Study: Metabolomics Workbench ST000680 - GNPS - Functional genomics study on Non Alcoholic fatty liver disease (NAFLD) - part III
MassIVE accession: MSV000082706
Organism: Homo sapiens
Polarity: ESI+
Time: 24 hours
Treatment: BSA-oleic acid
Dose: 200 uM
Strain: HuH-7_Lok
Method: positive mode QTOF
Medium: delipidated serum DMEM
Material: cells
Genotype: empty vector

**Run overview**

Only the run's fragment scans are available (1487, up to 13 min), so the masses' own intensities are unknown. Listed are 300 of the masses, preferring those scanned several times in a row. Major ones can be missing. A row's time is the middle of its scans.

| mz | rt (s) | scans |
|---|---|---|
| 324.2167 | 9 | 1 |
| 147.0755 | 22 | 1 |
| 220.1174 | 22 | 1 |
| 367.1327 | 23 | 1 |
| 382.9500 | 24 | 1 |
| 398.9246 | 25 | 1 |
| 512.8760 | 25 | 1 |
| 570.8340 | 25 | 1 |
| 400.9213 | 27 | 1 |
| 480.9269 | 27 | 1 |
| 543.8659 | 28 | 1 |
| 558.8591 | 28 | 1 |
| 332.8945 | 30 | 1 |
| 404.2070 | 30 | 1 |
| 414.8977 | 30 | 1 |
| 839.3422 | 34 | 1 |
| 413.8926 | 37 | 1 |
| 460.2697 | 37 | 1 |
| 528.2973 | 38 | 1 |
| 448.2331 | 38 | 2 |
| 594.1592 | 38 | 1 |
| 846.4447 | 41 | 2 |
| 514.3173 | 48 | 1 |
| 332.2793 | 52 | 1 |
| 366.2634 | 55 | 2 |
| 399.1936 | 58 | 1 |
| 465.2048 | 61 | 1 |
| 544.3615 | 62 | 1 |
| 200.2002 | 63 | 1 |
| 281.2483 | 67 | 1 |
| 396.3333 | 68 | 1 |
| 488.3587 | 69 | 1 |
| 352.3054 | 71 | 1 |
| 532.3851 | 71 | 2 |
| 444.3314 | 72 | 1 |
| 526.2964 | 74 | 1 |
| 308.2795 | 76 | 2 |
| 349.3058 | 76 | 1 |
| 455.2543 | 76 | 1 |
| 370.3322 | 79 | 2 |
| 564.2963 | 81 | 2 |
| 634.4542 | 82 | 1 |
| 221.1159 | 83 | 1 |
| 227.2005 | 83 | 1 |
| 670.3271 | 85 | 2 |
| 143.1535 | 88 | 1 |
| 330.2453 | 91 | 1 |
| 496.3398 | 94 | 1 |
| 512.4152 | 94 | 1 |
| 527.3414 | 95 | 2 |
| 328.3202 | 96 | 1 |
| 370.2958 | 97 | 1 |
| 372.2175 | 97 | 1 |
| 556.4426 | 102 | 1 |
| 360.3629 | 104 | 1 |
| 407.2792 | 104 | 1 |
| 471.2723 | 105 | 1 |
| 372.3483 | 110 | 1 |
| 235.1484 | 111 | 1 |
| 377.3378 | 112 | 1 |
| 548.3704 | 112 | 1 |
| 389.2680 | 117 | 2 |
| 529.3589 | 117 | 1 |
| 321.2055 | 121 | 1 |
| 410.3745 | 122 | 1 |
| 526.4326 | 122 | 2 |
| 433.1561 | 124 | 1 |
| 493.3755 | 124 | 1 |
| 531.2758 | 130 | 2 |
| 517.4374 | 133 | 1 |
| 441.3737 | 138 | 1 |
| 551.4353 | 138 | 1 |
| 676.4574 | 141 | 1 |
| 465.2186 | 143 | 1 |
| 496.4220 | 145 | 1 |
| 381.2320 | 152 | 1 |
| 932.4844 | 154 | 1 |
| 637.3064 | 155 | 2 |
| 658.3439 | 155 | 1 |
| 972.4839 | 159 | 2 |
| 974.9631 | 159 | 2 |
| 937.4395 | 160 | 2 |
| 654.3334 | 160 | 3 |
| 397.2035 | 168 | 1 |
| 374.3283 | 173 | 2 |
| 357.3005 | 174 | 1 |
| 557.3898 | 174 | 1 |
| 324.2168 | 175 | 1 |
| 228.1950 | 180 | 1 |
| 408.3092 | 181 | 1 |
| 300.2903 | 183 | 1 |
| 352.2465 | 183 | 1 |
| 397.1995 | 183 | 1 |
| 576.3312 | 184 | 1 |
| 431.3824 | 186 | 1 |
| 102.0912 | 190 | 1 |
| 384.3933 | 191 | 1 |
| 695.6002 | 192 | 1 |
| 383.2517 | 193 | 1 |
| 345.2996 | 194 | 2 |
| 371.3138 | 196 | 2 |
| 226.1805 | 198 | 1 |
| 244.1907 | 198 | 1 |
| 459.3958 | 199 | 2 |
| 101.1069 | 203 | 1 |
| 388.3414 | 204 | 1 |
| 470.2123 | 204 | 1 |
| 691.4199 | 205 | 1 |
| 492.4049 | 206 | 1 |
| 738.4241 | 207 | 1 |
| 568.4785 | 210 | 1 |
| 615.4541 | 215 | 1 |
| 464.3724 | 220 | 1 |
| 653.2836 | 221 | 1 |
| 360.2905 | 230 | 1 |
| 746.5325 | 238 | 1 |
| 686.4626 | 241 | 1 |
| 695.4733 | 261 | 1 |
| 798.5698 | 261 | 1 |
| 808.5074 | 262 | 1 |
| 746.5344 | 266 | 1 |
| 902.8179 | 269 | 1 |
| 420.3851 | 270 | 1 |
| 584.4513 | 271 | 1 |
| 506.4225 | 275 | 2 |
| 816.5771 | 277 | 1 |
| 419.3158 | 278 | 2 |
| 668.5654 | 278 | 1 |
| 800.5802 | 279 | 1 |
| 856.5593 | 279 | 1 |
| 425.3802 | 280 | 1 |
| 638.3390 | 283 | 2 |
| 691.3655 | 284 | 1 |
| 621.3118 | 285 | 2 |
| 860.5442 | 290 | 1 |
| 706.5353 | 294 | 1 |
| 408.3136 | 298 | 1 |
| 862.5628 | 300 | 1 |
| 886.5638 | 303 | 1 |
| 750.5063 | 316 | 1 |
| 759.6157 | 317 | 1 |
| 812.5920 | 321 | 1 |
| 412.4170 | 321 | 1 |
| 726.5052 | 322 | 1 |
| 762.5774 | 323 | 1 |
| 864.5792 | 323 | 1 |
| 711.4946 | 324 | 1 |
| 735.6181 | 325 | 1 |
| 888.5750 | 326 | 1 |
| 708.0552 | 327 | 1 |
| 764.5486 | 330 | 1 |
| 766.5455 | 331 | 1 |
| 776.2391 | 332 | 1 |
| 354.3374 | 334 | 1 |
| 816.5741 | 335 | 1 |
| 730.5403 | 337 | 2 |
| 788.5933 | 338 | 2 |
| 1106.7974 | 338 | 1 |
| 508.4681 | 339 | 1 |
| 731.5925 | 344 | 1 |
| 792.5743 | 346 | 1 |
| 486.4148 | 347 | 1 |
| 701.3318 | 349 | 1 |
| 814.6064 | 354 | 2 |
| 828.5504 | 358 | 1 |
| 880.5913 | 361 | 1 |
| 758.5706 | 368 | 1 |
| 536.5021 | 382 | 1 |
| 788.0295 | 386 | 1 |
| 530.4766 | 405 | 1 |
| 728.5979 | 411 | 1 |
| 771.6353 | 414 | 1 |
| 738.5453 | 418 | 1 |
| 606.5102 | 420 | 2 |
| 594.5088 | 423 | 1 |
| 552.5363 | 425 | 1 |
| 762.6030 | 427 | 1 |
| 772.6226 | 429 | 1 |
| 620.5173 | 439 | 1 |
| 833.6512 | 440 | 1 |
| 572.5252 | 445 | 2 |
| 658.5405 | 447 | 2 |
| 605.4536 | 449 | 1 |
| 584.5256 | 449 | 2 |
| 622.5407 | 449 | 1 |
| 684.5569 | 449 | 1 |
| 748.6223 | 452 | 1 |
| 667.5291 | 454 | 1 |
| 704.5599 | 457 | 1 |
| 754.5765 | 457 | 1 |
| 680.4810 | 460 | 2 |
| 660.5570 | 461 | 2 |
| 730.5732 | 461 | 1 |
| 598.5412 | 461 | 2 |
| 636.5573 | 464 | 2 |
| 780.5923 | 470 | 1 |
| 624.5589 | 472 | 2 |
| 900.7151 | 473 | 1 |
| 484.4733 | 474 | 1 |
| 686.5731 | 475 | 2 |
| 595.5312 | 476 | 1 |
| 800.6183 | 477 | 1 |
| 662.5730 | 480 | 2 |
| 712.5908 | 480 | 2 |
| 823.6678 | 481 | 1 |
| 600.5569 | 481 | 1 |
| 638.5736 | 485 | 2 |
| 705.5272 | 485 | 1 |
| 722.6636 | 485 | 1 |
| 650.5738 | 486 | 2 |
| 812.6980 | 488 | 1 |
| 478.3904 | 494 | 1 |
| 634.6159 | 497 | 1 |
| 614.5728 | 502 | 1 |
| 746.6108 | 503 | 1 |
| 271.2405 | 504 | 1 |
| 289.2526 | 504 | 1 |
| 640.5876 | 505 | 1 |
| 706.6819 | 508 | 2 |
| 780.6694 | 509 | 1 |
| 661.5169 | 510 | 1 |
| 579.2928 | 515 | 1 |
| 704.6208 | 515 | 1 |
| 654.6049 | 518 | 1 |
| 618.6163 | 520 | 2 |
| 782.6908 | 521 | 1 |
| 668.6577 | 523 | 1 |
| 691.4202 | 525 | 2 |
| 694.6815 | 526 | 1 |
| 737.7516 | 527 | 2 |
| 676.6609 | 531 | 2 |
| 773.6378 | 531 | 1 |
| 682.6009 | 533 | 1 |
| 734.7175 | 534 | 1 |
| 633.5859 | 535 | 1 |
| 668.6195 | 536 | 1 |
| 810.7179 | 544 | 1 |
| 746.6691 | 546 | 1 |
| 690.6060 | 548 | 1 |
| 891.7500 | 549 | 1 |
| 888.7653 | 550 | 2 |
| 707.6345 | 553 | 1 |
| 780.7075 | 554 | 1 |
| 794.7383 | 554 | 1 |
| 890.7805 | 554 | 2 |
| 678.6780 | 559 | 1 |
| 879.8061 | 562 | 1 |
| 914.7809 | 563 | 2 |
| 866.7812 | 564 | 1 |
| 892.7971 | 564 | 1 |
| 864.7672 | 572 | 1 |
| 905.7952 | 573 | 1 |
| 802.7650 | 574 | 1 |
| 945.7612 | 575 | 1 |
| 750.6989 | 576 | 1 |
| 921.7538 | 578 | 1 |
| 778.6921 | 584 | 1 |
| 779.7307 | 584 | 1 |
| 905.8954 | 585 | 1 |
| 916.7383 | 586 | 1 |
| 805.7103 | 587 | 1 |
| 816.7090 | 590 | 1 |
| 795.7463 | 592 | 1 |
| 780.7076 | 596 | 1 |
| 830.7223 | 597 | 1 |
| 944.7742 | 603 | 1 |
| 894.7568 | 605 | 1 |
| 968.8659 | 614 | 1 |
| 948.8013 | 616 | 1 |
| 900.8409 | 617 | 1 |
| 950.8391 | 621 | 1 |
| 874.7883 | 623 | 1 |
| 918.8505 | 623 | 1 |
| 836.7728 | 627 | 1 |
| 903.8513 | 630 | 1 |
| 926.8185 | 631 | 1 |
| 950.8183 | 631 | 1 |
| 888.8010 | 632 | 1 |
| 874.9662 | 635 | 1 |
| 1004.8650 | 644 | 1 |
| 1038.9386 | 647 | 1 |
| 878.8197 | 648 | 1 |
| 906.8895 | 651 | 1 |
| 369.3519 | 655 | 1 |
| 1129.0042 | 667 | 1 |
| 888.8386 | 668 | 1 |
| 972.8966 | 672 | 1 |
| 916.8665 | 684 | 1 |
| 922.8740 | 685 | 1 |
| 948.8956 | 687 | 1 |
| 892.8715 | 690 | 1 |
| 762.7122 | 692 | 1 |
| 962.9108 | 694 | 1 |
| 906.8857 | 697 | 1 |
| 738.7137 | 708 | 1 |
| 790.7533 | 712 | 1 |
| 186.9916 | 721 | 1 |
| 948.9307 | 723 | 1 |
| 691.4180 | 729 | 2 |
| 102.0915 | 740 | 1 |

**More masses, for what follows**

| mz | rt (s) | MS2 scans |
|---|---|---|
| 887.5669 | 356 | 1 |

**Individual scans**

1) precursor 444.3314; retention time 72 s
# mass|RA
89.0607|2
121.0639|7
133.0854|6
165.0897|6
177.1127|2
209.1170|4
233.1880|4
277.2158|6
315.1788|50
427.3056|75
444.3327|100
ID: Likely CC(C)(C)CC(C)(C)c1ccc(OCCOCCOCCOCCOCCO)cc1 (C24H42O6, [M+NH4]+). Likely class: Benzene and substituted derivatives.
Structure candidates for C24H42O6 [M+NH4]+, most likely first:
  CC(C)(C)CC(C)(C)c1ccc(OCCOCCOCCOCCOCCO)cc1, p=0.74
  CCCCCC(C)(C)c1ccc(OCCOCCOCCOCCOCCO)cc1, p=0.05
  not listed, p=0.21
Peak formulas, by exact mass:
  444.3327: C24H46NO6+ precursor
  427.3056: C24H43O6+
  315.1788: C16H27O6+ (*c1ccc(OCCOCCOCCOCCOCCO)cc1)
  209.1170: C12H17O3+
  121.0639: C8H9O+

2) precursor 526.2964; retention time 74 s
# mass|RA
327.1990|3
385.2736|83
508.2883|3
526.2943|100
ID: [M+H]+ of C27H44NO7P. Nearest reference: LPE 22:6; the fit is partial. Belongs to lysophosphatidylethanolamine.
Peak formulas, by exact mass:
  526.2943: C27H45NO7P+ precursor
  385.2736: C25H37O3+

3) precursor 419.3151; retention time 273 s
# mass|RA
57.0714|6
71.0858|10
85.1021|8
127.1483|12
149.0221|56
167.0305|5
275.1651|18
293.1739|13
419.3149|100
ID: [M+H]+ of C26H42O4; probably Diisononyl phthalate, CC(C)CCCCCCOC(=O)c1ccccc1C(=O)OCCCCCCC(C)C or a near isomer.

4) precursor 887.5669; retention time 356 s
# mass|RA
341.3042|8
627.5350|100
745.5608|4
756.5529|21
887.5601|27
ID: A weak lead: PI 38:4, C47H83O13P, [M+H]+.
Peak formulas, by exact mass:
  887.5601: C47H84O13P+ precursor
  627.5350: C41H71O4+
  341.3042: C21H41O3+

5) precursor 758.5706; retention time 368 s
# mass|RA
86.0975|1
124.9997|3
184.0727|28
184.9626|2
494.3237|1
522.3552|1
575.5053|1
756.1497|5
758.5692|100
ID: phosphatidylcholine; PC 34:2; C42H80NO8P; [M+H]+.
Peak formulas, by exact mass:
  758.5692: C42H81NO8P+ precursor
  522.3552: C26H53NO7P+
  184.0727: C5H15NO4P+
  124.9997: C2H6O4P+

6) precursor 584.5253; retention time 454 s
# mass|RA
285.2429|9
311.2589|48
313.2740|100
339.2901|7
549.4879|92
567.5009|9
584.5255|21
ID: Fragments are those of a diacylglycerol. Mass fits DG 16:0_16:1, C35H66O5, as [M+NH4]+. Chain lengths come from the fragments; sn-positions and double-bond positions are open.
Peak formulas, by exact mass:
  584.5255: C35H70NO5+ precursor
  567.5009: C35H67O5+
  549.4879: C35H65O4+
  339.2901: C21H39O3+
  313.2740: C19H37O3+
  311.2589: C19H35O3+
  285.2429: C17H33O3+

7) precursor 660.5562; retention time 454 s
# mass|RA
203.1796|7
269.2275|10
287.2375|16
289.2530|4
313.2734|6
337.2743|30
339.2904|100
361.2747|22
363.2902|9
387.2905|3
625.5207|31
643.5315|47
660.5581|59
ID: Fragments are those of a diacylglycerol. Mass fits DG 38:5, C41H70O5, as [M+NH4]+.
Peak formulas, by exact mass:
  660.5581: C41H74NO5+ precursor
  643.5315: C41H71O5+
  625.5207: C41H69O4+
  363.2902: C23H39O3+
  361.2747: C23H37O3+
  339.2904: C21H39O3+
  337.2743: C21H37O3+
  313.2734: C19H37O3+
  287.2375: C20H31O+
  269.2275: C20H29+
  203.1796: C15H23+

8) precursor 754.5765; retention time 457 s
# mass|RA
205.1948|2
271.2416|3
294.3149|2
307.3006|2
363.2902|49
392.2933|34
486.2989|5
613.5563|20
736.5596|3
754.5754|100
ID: A weak lead: PE O-38:4, C43H80NO7P, [M+H]+.
Peak formulas, by exact mass:
  754.5754: C43H81NO7P+ precursor
  736.5596: C43H79NO6P+
  613.5563: C41H73O3+
  486.2989: C25H45NO6P+
  363.2902: C23H39O3+
  307.3006: C21H39O+
  294.3149: C20H40N+
  271.2416: C20H31+

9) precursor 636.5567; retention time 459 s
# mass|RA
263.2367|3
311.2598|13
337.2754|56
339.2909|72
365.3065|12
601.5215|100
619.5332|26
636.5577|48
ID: Lipid: DG 18:1_18:2 (C39H70O5, [M+NH4]+).
Peak formulas, by exact mass:
  636.5577: C39H74NO5+ precursor
  619.5332: C39H71O5+
  601.5215: C39H69O4+
  365.3065: C23H41O3+
  339.2909: C21H39O3+
  337.2754: C21H37O3+

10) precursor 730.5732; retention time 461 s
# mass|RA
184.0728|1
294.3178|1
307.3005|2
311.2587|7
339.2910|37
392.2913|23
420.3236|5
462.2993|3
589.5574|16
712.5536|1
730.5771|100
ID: A weak lead: PE O-36:2, C41H80NO7P, [M+H]+.
Peak formulas, by exact mass:
  730.5771: C41H81NO7P+ precursor
  589.5574: C39H73O3+
  462.2993: C23H45NO6P+
  420.3236: C22H47NO4P+
  392.2913: C20H43NO4P+
  339.2910: C21H39O3+
  311.2587: C19H35O3+
  307.3005: C21H39O+

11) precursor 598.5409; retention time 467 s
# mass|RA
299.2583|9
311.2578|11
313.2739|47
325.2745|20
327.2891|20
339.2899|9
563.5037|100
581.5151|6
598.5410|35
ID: diacylglycerol; DG 33:1; C36H68O5; [M+NH4]+.
Peak formulas, by exact mass:
  598.5410: C36H72NO5+ precursor
  581.5151: C36H69O5+
  563.5037: C36H67O4+
  339.2899: C21H39O3+
  327.2891: C20H39O3+
  325.2745: C20H37O3+
  313.2739: C19H37O3+
  311.2578: C19H35O3+
  299.2583: C18H35O3+

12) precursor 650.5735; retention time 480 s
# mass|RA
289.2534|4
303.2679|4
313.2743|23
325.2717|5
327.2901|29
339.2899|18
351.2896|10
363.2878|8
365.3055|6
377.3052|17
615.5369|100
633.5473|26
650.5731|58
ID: DG 37:3, C40H72O5, [M+NH4]+; diacylglycerol by its class-specific fragments. Only the total of carbons and double bonds is known.
Peak formulas, by exact mass:
  650.5731: C40H76NO5+ precursor
  633.5473: C40H73O5+
  615.5369: C40H71O4+
  377.3052: C24H41O3+
  365.3055: C23H41O3+
  363.2878: C23H39O3+
  351.2896: C22H39O3+
  339.2899: C21H39O3+
  327.2901: C20H39O3+
  325.2717: C20H37O3+
  313.2743: C19H37O3+
  303.2679: C21H35O+

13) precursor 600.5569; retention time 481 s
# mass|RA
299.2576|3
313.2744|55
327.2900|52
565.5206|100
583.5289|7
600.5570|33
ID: Fragments are those of a diacylglycerol. Mass fits DG 16:0_17:0, C36H70O5, as [M+NH4]+.
Peak formulas, by exact mass:
  600.5570: C36H74NO5+ precursor
  583.5289: C36H71O5+
  565.5206: C36H69O4+
  327.2900: C20H39O3+
  313.2744: C19H37O3+

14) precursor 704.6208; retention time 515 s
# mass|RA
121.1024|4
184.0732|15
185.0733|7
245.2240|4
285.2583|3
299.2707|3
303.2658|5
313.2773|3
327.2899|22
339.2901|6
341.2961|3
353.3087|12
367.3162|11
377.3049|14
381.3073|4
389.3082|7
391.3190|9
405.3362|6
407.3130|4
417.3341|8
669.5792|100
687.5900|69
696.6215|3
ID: Lipid: DG 41:4 (C44H78O5, [M+NH4]+).
Peak formulas, by exact mass:
  687.5900: C44H79O5+
  669.5792: C44H77O4+
  417.3341: C27H45O3+
  407.3130: C25H43O4+
  405.3362: C26H45O3+
  391.3190: C25H43O3+
  377.3049: C24H41O3+
  353.3087: C25H39N+•
  339.2901: C21H39O3+
  327.2899: C20H39O3+

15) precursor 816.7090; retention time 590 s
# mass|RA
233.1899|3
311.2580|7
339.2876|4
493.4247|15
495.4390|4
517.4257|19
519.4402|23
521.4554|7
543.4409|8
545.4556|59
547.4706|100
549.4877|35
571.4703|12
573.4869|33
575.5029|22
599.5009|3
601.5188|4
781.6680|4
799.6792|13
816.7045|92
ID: Lipid: TG 48:4 (C51H90O6, [M+NH4]+). Only the total of carbons and double bonds is known.
Peak formulas, by exact mass:
  816.7045: C51H94NO6+ precursor
  799.6792: C51H91O6+
  575.5029: C37H67O4+
  573.4869: C37H65O4+
  571.4703: C37H63O4+
  549.4877: C35H65O4+
  547.4706: C35H63O4+
  545.4556: C35H61O4+
  543.4409: C35H59O4+
  521.4554: C33H61O4+
  519.4402: C33H59O4+
  517.4257: C33H57O4+
  495.4390: C31H59O4+
  493.4247: C31H57O4+
  311.2580: C19H35O3+

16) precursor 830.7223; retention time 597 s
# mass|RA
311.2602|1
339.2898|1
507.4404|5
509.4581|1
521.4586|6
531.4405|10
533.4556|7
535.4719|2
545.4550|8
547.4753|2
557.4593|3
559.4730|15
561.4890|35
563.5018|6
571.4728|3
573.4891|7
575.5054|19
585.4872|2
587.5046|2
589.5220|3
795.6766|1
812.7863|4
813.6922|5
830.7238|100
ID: [M+NH4]+ of TG 49:4, C52H92O6 (rule-based lipid annotation).
Peak formulas, by exact mass:
  830.7238: C52H96NO6+ precursor
  813.6922: C52H93O6+
  589.5220: C38H69O4+
  587.5046: C38H67O4+
  585.4872: C38H65O4+
  575.5054: C37H67O4+
  573.4891: C37H65O4+
  571.4728: C37H63O4+
  563.5018: C36H67O4+
  561.4890: C36H65O4+
  559.4730: C36H63O4+
  557.4593: C36H61O4+
  547.4753: C35H63O4+
  545.4550: C35H61O4+
  535.4719: C34H63O4+
  533.4556: C34H61O4+
  531.4405: C34H59O4+
  521.4586: C33H61O4+
  507.4404: C32H59O4+
  339.2898: C21H39O3+

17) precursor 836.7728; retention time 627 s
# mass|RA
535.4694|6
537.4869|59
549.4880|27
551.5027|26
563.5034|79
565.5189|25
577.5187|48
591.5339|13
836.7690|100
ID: [M+NH4]+ of TG 49:1, C52H98O6 (rule-based lipid annotation).
Peak formulas, by exact mass:
  836.7690: C52H102NO6+ precursor
  591.5339: C38H71O4+
  577.5187: C37H69O4+
  565.5189: C36H69O4+
  563.5034: C36H67O4+
  551.5027: C35H67O4+
  549.4880: C35H65O4+
  537.4869: C34H65O4+
  535.4694: C34H63O4+

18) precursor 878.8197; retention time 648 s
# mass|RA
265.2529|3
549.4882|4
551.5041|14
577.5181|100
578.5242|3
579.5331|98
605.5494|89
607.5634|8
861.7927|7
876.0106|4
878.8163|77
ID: Level 3: TG 52:1 | C55H104O6 | [M+NH4]+.
Peak formulas, by exact mass:
  878.8163: C55H108NO6+ precursor
  861.7927: C55H105O6+
  607.5634: C39H75O4+
  605.5494: C39H73O4+
  579.5331: C37H71O4+
  577.5181: C37H69O4+
  551.5041: C35H67O4+
  549.4882: C35H65O4+

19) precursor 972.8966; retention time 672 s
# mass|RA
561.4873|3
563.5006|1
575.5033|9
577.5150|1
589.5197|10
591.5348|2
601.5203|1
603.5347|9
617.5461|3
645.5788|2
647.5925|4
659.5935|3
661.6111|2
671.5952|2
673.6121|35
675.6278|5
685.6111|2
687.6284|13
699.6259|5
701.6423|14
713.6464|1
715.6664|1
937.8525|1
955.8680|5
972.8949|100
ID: [M+NH4]+ of TG 59:3, C62H114O6 (rule-based lipid annotation). Only the total of carbons and double bonds is known.
Peak formulas, by exact mass:
  972.8949: C62H118NO6+ precursor
  955.8680: C62H115O6+
  701.6423: C46H85O4+
  699.6259: C46H83O4+
  687.6284: C45H83O4+
  685.6111: C45H81O4+
  675.6278: C44H83O4+
  673.6121: C44H81O4+
  671.5952: C44H79O4+
  661.6111: C43H81O4+
  659.5935: C43H79O4+
  645.5788: C42H77O4+
  603.5347: C39H71O4+
  591.5348: C38H71O4+
  589.5197: C38H69O4+
  575.5033: C37H67O4+
  561.4873: C36H65O4+

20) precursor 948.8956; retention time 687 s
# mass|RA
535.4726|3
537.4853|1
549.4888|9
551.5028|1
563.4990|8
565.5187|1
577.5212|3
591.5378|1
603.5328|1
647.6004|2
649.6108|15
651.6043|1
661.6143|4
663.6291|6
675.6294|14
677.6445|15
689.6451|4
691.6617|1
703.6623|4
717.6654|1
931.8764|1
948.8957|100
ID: triacylglycerol; TG 57:1; C60H114O6; [M+NH4]+.
Peak formulas, by exact mass:
  948.8957: C60H118NO6+ precursor
  703.6623: C46H87O4+
  691.6617: C45H87O4+
  689.6451: C45H85O4+
  677.6445: C44H85O4+
  675.6294: C44H83O4+
  663.6291: C43H83O4+
  661.6143: C43H81O4+
  649.6108: C42H81O4+
  647.6004: C42H79O4+
  591.5378: C38H71O4+
  577.5212: C37H69O4+
  565.5187: C36H69O4+
  551.5028: C35H67O4+
  549.4888: C35H65O4+
  535.4726: C34H63O4+

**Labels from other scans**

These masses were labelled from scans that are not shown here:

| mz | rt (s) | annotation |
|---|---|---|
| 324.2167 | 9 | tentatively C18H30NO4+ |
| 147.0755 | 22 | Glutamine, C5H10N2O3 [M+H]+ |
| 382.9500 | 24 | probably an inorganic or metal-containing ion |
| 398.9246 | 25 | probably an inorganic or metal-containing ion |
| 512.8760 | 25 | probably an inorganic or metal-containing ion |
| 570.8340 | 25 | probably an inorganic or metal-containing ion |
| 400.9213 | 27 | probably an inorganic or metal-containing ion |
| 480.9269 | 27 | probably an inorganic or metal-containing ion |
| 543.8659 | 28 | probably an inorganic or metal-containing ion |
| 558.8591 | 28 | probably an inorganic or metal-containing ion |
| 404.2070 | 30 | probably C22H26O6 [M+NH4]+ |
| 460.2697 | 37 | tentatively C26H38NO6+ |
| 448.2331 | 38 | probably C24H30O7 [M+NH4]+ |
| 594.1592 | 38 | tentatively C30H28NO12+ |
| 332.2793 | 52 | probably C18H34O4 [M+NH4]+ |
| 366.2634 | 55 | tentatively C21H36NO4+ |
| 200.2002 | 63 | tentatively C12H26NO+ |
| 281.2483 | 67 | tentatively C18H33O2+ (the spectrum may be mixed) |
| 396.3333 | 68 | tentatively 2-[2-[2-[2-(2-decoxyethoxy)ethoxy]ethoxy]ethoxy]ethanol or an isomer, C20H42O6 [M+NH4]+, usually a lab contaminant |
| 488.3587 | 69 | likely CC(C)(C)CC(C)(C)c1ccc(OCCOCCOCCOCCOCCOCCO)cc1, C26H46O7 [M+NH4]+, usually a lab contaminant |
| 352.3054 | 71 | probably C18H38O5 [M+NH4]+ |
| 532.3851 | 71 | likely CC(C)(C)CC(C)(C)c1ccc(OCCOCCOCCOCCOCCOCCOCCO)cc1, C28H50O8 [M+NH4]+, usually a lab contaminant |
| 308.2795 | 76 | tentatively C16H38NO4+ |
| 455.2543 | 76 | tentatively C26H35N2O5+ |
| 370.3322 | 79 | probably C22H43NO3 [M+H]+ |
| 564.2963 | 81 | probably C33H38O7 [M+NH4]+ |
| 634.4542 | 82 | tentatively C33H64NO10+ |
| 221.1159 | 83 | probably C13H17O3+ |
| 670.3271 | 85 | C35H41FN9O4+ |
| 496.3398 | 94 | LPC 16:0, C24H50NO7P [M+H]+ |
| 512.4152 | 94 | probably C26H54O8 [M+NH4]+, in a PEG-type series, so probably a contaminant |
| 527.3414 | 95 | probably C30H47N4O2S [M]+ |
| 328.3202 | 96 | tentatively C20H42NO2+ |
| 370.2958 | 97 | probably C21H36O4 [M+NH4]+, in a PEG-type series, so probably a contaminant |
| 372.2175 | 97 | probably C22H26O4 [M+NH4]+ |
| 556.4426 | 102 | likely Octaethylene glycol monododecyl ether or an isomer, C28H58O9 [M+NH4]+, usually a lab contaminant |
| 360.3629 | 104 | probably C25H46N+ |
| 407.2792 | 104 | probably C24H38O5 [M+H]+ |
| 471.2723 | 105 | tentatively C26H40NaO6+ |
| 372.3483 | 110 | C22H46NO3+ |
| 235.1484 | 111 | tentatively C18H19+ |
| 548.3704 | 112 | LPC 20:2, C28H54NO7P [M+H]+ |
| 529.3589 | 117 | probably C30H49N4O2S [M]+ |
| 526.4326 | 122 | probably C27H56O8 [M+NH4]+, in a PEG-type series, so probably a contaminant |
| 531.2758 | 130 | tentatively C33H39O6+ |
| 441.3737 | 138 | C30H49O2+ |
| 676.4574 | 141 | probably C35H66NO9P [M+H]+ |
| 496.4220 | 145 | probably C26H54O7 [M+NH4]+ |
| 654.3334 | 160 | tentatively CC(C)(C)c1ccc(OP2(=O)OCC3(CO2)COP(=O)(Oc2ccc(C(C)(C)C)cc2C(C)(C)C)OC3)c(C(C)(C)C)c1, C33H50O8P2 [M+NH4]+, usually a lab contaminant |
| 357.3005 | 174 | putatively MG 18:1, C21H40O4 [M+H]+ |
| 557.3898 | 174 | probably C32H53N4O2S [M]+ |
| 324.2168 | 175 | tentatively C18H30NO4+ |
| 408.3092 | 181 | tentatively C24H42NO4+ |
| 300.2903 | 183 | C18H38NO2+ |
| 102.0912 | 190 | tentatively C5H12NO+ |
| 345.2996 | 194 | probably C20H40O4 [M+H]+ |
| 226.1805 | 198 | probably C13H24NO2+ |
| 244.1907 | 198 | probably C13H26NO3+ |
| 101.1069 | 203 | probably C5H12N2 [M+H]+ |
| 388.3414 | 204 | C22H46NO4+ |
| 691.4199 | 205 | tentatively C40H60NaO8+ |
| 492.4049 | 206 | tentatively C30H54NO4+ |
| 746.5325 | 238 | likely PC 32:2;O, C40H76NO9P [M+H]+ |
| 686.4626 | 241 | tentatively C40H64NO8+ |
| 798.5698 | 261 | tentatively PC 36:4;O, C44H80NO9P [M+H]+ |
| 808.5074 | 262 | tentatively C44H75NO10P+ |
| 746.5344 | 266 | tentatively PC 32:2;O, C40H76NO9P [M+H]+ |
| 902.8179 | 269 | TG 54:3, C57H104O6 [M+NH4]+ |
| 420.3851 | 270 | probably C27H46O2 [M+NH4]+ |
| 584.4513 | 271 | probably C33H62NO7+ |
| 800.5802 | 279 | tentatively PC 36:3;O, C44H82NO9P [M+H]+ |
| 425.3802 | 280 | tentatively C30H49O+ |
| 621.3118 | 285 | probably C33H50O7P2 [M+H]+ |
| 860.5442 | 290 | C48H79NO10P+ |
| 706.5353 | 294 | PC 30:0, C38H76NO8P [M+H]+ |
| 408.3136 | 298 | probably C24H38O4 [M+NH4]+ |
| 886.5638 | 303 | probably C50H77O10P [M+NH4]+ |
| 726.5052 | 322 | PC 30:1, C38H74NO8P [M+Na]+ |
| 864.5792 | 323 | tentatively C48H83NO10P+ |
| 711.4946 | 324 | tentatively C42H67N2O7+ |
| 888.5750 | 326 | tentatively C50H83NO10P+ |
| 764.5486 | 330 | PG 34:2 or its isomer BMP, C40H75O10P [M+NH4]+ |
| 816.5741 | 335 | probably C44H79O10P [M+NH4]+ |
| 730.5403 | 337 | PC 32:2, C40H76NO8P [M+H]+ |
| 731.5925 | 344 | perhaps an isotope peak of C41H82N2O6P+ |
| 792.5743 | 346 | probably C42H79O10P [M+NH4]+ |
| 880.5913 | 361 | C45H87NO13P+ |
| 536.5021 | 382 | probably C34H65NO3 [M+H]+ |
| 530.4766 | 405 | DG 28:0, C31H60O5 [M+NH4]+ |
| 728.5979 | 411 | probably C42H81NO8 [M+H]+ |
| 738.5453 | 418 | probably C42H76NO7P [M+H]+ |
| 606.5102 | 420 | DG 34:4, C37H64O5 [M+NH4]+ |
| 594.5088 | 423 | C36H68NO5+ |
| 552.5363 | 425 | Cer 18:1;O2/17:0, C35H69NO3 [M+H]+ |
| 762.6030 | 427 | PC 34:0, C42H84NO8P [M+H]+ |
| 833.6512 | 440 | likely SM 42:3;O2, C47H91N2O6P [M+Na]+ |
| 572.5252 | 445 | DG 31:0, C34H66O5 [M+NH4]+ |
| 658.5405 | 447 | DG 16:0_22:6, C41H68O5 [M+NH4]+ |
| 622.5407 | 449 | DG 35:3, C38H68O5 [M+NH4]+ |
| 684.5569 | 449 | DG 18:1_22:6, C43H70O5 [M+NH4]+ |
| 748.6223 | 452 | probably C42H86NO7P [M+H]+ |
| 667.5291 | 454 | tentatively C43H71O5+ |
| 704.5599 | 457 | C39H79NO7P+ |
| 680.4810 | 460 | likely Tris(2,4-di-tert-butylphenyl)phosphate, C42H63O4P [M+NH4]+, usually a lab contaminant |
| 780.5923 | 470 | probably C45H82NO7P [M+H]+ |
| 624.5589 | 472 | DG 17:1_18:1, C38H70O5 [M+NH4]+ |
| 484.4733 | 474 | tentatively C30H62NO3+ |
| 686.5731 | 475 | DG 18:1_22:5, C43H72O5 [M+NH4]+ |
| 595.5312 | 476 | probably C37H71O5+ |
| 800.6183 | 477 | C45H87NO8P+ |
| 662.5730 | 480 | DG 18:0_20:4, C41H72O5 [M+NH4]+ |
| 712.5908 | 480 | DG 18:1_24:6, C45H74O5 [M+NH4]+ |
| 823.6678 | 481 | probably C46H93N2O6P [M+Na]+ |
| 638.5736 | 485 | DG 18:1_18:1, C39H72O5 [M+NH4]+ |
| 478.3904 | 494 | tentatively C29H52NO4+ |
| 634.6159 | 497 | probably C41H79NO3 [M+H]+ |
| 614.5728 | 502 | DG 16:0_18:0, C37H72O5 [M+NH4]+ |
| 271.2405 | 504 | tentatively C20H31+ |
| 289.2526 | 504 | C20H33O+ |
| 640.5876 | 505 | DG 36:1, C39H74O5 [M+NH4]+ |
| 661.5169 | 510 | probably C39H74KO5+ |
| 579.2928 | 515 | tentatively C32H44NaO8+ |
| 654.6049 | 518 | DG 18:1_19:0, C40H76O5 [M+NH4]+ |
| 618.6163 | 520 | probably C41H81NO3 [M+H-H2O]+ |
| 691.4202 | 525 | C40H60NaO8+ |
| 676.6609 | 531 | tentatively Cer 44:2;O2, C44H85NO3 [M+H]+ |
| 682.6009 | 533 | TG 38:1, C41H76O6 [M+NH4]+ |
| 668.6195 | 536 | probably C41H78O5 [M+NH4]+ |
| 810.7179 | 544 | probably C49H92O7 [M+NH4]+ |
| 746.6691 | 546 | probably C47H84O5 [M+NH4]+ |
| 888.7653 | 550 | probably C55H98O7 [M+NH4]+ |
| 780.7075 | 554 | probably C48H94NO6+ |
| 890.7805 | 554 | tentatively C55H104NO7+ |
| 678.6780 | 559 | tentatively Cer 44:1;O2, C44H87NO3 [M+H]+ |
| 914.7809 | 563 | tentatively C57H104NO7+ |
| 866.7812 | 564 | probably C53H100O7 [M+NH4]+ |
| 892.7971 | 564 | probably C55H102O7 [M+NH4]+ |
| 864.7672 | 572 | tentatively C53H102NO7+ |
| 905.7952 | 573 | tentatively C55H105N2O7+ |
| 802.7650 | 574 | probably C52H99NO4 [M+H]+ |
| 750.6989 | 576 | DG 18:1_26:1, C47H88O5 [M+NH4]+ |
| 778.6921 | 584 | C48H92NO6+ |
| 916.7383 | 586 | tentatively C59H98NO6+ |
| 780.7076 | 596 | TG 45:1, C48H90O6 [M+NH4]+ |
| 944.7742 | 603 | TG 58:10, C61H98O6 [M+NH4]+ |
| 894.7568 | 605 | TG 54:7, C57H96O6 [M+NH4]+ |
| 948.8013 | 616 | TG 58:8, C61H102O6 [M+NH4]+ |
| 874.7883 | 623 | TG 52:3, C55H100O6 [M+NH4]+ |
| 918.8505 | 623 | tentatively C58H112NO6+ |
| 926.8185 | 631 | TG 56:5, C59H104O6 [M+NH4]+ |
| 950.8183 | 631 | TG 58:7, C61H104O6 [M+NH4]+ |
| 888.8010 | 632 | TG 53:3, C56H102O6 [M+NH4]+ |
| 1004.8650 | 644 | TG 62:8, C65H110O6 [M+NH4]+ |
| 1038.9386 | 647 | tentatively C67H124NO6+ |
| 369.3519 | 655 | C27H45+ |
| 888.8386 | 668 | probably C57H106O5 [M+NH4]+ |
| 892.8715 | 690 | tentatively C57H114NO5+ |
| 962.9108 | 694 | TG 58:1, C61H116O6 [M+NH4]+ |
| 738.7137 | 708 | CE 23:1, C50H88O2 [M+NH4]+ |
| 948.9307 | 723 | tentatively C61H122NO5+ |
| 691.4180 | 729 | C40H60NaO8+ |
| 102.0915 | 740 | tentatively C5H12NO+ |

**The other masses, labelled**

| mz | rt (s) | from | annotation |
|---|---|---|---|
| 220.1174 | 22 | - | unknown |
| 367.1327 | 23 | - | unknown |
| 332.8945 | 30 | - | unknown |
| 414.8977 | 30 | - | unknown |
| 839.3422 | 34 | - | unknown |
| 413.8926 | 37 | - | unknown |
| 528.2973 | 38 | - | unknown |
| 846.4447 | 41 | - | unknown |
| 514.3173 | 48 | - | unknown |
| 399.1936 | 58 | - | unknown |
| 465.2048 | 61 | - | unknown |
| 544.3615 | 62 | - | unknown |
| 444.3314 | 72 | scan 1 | likely CC(C)(C)CC(C)(C)c1ccc(OCCOCCOCCOCCOCCO)cc1, C24H42O6 [M+NH4]+, usually a lab contaminant |
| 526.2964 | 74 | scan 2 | tentatively LPE 22:6 or an isomer, C27H44NO7P [M+H]+ |
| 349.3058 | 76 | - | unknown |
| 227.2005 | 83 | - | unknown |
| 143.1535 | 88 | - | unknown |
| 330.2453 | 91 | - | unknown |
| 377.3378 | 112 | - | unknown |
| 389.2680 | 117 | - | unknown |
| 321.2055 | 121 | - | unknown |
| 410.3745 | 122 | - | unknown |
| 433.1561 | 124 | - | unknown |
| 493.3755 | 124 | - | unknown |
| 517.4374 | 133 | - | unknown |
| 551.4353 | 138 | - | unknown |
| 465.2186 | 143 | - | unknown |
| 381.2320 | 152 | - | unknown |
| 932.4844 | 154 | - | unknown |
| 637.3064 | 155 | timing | probably [M+H]+ of the molecule that gives 654.3334 (C33H50O8P2), usually a lab contaminant |
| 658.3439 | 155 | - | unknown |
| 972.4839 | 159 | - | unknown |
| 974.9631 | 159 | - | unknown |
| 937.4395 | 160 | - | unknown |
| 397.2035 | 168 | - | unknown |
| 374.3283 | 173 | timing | probably [M+NH4]+ of the molecule that gives 357.3005 (putatively MG 18:1) |
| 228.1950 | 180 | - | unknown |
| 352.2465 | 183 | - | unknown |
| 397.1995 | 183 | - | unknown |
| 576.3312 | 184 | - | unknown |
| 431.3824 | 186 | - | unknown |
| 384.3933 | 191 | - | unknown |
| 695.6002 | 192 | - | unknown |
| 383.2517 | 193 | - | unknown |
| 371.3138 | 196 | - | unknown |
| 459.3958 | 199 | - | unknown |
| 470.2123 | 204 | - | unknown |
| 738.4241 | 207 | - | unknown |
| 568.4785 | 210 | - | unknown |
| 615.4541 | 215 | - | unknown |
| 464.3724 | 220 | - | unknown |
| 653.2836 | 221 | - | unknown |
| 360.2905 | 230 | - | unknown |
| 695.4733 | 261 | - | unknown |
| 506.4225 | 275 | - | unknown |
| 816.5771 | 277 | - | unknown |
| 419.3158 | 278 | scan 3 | likely Diisononyl phthalate or an isomer, C26H42O4 [M+H]+, usually a lab contaminant |
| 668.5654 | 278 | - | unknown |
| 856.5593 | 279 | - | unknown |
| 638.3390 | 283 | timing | probably [M+NH4]+ of the molecule that gives 621.3118 (C33H50O7P2) |
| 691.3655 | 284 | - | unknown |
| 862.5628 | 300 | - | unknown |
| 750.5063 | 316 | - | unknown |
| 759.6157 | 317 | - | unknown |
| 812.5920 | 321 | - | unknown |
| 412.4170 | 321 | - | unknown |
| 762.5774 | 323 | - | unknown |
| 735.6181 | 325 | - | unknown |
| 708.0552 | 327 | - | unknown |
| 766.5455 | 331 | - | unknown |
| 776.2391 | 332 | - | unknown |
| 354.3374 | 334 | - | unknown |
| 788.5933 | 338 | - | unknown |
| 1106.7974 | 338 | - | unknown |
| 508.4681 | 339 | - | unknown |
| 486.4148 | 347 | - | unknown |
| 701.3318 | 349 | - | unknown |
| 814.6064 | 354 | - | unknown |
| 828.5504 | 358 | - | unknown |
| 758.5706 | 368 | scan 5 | PC 34:2, C42H80NO8P [M+H]+ |
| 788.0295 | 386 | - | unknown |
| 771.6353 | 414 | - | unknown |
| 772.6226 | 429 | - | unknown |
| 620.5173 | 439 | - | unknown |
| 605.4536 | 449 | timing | probably [M+K]+ of the molecule that gives 584.5256 (DG 16:0_16:1) |
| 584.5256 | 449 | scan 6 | DG 16:0_16:1, C35H66O5 [M+NH4]+ |
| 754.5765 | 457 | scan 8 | tentatively PE O-38:4, C43H80NO7P [M+H]+ |
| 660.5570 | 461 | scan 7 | DG 38:5, C41H70O5 [M+NH4]+ |
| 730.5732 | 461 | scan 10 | tentatively PE O-36:2, C41H80NO7P [M+H]+ |
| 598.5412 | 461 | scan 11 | DG 33:1, C36H68O5 [M+NH4]+ |
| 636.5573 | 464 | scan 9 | DG 18:1_18:2, C39H70O5 [M+NH4]+ |
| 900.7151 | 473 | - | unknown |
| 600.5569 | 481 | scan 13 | DG 16:0_17:0, C36H70O5 [M+NH4]+ |
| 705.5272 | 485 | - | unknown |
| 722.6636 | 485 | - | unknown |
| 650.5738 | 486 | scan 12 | DG 37:3, C40H72O5 [M+NH4]+ |
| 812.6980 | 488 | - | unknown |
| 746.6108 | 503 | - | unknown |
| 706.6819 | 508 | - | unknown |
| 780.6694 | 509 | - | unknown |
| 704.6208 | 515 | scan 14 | DG 41:4, C44H78O5 [M+NH4]+ |
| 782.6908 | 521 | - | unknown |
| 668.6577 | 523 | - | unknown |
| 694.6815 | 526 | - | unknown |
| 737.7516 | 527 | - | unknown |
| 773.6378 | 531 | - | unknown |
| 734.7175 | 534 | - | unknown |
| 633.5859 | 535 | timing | probably [M+H-H2O]+ of the molecule that gives 668.6195 (C41H78O5) |
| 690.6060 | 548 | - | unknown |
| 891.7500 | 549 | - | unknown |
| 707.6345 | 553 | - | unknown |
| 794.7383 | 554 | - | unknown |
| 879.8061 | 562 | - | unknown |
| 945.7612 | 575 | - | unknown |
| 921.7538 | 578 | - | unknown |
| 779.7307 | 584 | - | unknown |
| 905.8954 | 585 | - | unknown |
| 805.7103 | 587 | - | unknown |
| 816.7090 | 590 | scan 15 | TG 48:4, C51H90O6 [M+NH4]+ |
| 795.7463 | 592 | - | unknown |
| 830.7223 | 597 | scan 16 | TG 49:4, C52H92O6 [M+NH4]+ |
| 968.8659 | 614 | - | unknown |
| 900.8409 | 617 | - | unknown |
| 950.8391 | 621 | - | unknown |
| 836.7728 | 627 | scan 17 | TG 49:1, C52H98O6 [M+NH4]+ |
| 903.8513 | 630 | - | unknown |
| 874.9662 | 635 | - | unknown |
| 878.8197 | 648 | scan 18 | TG 52:1, C55H104O6 [M+NH4]+ |
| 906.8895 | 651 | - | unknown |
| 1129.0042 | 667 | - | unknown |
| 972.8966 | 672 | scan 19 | TG 59:3, C62H114O6 [M+NH4]+ |
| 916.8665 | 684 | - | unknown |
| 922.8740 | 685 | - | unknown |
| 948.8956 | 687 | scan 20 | TG 57:1, C60H114O6 [M+NH4]+ |
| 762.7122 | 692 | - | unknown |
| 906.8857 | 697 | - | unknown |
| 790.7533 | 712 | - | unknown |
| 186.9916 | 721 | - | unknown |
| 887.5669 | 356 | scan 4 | tentatively PI 38:4, C47H83O13P [M+H]+ |

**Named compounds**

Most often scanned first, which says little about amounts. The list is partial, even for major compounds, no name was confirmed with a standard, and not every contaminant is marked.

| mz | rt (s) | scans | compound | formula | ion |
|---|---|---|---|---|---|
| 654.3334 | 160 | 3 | tentatively CC(C)(C)c1ccc(OP2(=O)OCC3(CO2)COP(=O)(Oc2ccc(C(C)(C)C)cc2C(C)(C)C)OC3)c(C(C)(C)C)c1, usually a lab contaminant | C33H50O8P2 | [M+NH4]+ |
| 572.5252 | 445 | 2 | DG 31:0 | C34H66O5 | [M+NH4]+ |
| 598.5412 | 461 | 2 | DG 33:1 | C36H68O5 | [M+NH4]+ |
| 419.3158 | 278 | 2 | likely Diisononyl phthalate or an isomer, usually a lab contaminant | C26H42O4 | [M+H]+ |
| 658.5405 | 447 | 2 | DG 16:0_22:6 | C41H68O5 | [M+NH4]+ |
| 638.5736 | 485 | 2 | DG 18:1_18:1 | C39H72O5 | [M+NH4]+ |
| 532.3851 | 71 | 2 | likely CC(C)(C)CC(C)(C)c1ccc(OCCOCCOCCOCCOCCOCCOCCO)cc1, usually a lab contaminant | C28H50O8 | [M+NH4]+ |
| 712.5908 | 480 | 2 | DG 18:1_24:6 | C45H74O5 | [M+NH4]+ |
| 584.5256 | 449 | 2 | DG 16:0_16:1 | C35H66O5 | [M+NH4]+ |
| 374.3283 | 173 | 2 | putatively MG 18:1 | C21H40O4 | probably [M+NH4]+ |
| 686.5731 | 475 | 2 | DG 18:1_22:5 | C43H72O5 | [M+NH4]+ |
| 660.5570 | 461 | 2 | DG 38:5 | C41H70O5 | [M+NH4]+ |
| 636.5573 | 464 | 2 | DG 18:1_18:2 | C39H70O5 | [M+NH4]+ |
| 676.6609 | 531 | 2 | tentatively Cer 44:2;O2 | C44H85NO3 | [M+H]+ |
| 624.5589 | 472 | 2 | DG 17:1_18:1 | C38H70O5 | [M+NH4]+ |
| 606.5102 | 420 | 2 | DG 34:4 | C37H64O5 | [M+NH4]+ |
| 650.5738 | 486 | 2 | DG 37:3 | C40H72O5 | [M+NH4]+ |
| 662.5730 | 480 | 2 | DG 18:0_20:4 | C41H72O5 | [M+NH4]+ |
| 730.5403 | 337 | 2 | PC 32:2 | C40H76NO8P | [M+H]+ |
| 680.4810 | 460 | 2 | likely Tris(2,4-di-tert-butylphenyl)phosphate, usually a lab contaminant | C42H63O4P | [M+NH4]+ |
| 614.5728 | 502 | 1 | DG 16:0_18:0 | C37H72O5 | [M+NH4]+ |
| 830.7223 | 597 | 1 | TG 49:4 | C52H92O6 | [M+NH4]+ |
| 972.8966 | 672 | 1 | TG 59:3 | C62H114O6 | [M+NH4]+ |
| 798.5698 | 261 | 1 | tentatively PC 36:4;O | C44H80NO9P | [M+H]+ |
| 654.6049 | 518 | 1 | DG 18:1_19:0 | C40H76O5 | [M+NH4]+ |
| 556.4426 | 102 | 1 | likely Octaethylene glycol monododecyl ether or an isomer, usually a lab contaminant | C28H58O9 | [M+NH4]+ |
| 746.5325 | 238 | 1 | likely PC 32:2;O | C40H76NO9P | [M+H]+ |
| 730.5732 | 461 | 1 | tentatively PE O-36:2 | C41H80NO7P | [M+H]+ |
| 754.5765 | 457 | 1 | tentatively PE O-38:4 | C43H80NO7P | [M+H]+ |
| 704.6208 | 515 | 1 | DG 41:4 | C44H78O5 | [M+NH4]+ |
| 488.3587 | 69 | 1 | likely CC(C)(C)CC(C)(C)c1ccc(OCCOCCOCCOCCOCCOCCO)cc1, usually a lab contaminant | C26H46O7 | [M+NH4]+ |
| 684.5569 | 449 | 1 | DG 18:1_22:6 | C43H70O5 | [M+NH4]+ |
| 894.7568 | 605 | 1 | TG 54:7 | C57H96O6 | [M+NH4]+ |
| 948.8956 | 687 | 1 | TG 57:1 | C60H114O6 | [M+NH4]+ |
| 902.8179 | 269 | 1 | TG 54:3 | C57H104O6 | [M+NH4]+ |
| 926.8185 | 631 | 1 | TG 56:5 | C59H104O6 | [M+NH4]+ |
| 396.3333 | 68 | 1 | tentatively 2-[2-[2-[2-(2-decoxyethoxy)ethoxy]ethoxy]ethoxy]ethanol or an isomer, usually a lab contaminant | C20H42O6 | [M+NH4]+ |
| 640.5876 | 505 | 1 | DG 36:1 | C39H74O5 | [M+NH4]+ |
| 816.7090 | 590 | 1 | TG 48:4 | C51H90O6 | [M+NH4]+ |
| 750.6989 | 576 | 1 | DG 18:1_26:1 | C47H88O5 | [M+NH4]+ |
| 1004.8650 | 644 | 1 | TG 62:8 | C65H110O6 | [M+NH4]+ |
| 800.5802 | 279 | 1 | tentatively PC 36:3;O | C44H82NO9P | [M+H]+ |
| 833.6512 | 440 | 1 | likely SM 42:3;O2 | C47H91N2O6P | [M+Na]+ |
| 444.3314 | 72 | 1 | likely CC(C)(C)CC(C)(C)c1ccc(OCCOCCOCCOCCOCCO)cc1, usually a lab contaminant | C24H42O6 | [M+NH4]+ |
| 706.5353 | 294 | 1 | PC 30:0 | C38H76NO8P | [M+H]+ |
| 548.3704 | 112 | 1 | LPC 20:2 | C28H54NO7P | [M+H]+ |
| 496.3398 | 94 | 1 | LPC 16:0 | C24H50NO7P | [M+H]+ |
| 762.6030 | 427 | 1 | PC 34:0 | C42H84NO8P | [M+H]+ |
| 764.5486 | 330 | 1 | PG 34:2 or its isomer BMP | C40H75O10P | [M+NH4]+ |
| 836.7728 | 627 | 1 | TG 49:1 | C52H98O6 | [M+NH4]+ |
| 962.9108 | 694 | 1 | TG 58:1 | C61H116O6 | [M+NH4]+ |
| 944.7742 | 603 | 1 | TG 58:10 | C61H98O6 | [M+NH4]+ |
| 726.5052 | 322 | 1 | PC 30:1 | C38H74NO8P | [M+Na]+ |
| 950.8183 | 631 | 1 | TG 58:7 | C61H104O6 | [M+NH4]+ |
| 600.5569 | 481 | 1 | DG 16:0_17:0 | C36H70O5 | [M+NH4]+ |
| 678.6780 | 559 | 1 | tentatively Cer 44:1;O2 | C44H87NO3 | [M+H]+ |
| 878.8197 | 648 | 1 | TG 52:1 | C55H104O6 | [M+NH4]+ |
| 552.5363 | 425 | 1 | Cer 18:1;O2/17:0 | C35H69NO3 | [M+H]+ |
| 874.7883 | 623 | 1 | TG 52:3 | C55H100O6 | [M+NH4]+ |
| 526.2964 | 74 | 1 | tentatively LPE 22:6 or an isomer | C27H44NO7P | [M+H]+ |
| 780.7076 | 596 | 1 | TG 45:1 | C48H90O6 | [M+NH4]+ |
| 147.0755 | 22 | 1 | Glutamine | C5H10N2O3 | [M+H]+ |
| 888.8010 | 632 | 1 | TG 53:3 | C56H102O6 | [M+NH4]+ |
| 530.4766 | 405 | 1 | DG 28:0 | C31H60O5 | [M+NH4]+ |
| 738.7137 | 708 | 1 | CE 23:1 | C50H88O2 | [M+NH4]+ |
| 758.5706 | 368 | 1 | PC 34:2 | C42H80NO8P | [M+H]+ |
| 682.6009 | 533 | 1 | TG 38:1 | C41H76O6 | [M+NH4]+ |
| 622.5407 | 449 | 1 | DG 35:3 | C38H68O5 | [M+NH4]+ |
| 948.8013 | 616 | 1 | TG 58:8 | C61H102O6 | [M+NH4]+ |
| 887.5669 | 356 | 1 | tentatively PI 38:4 | C47H83O13P | [M+H]+ |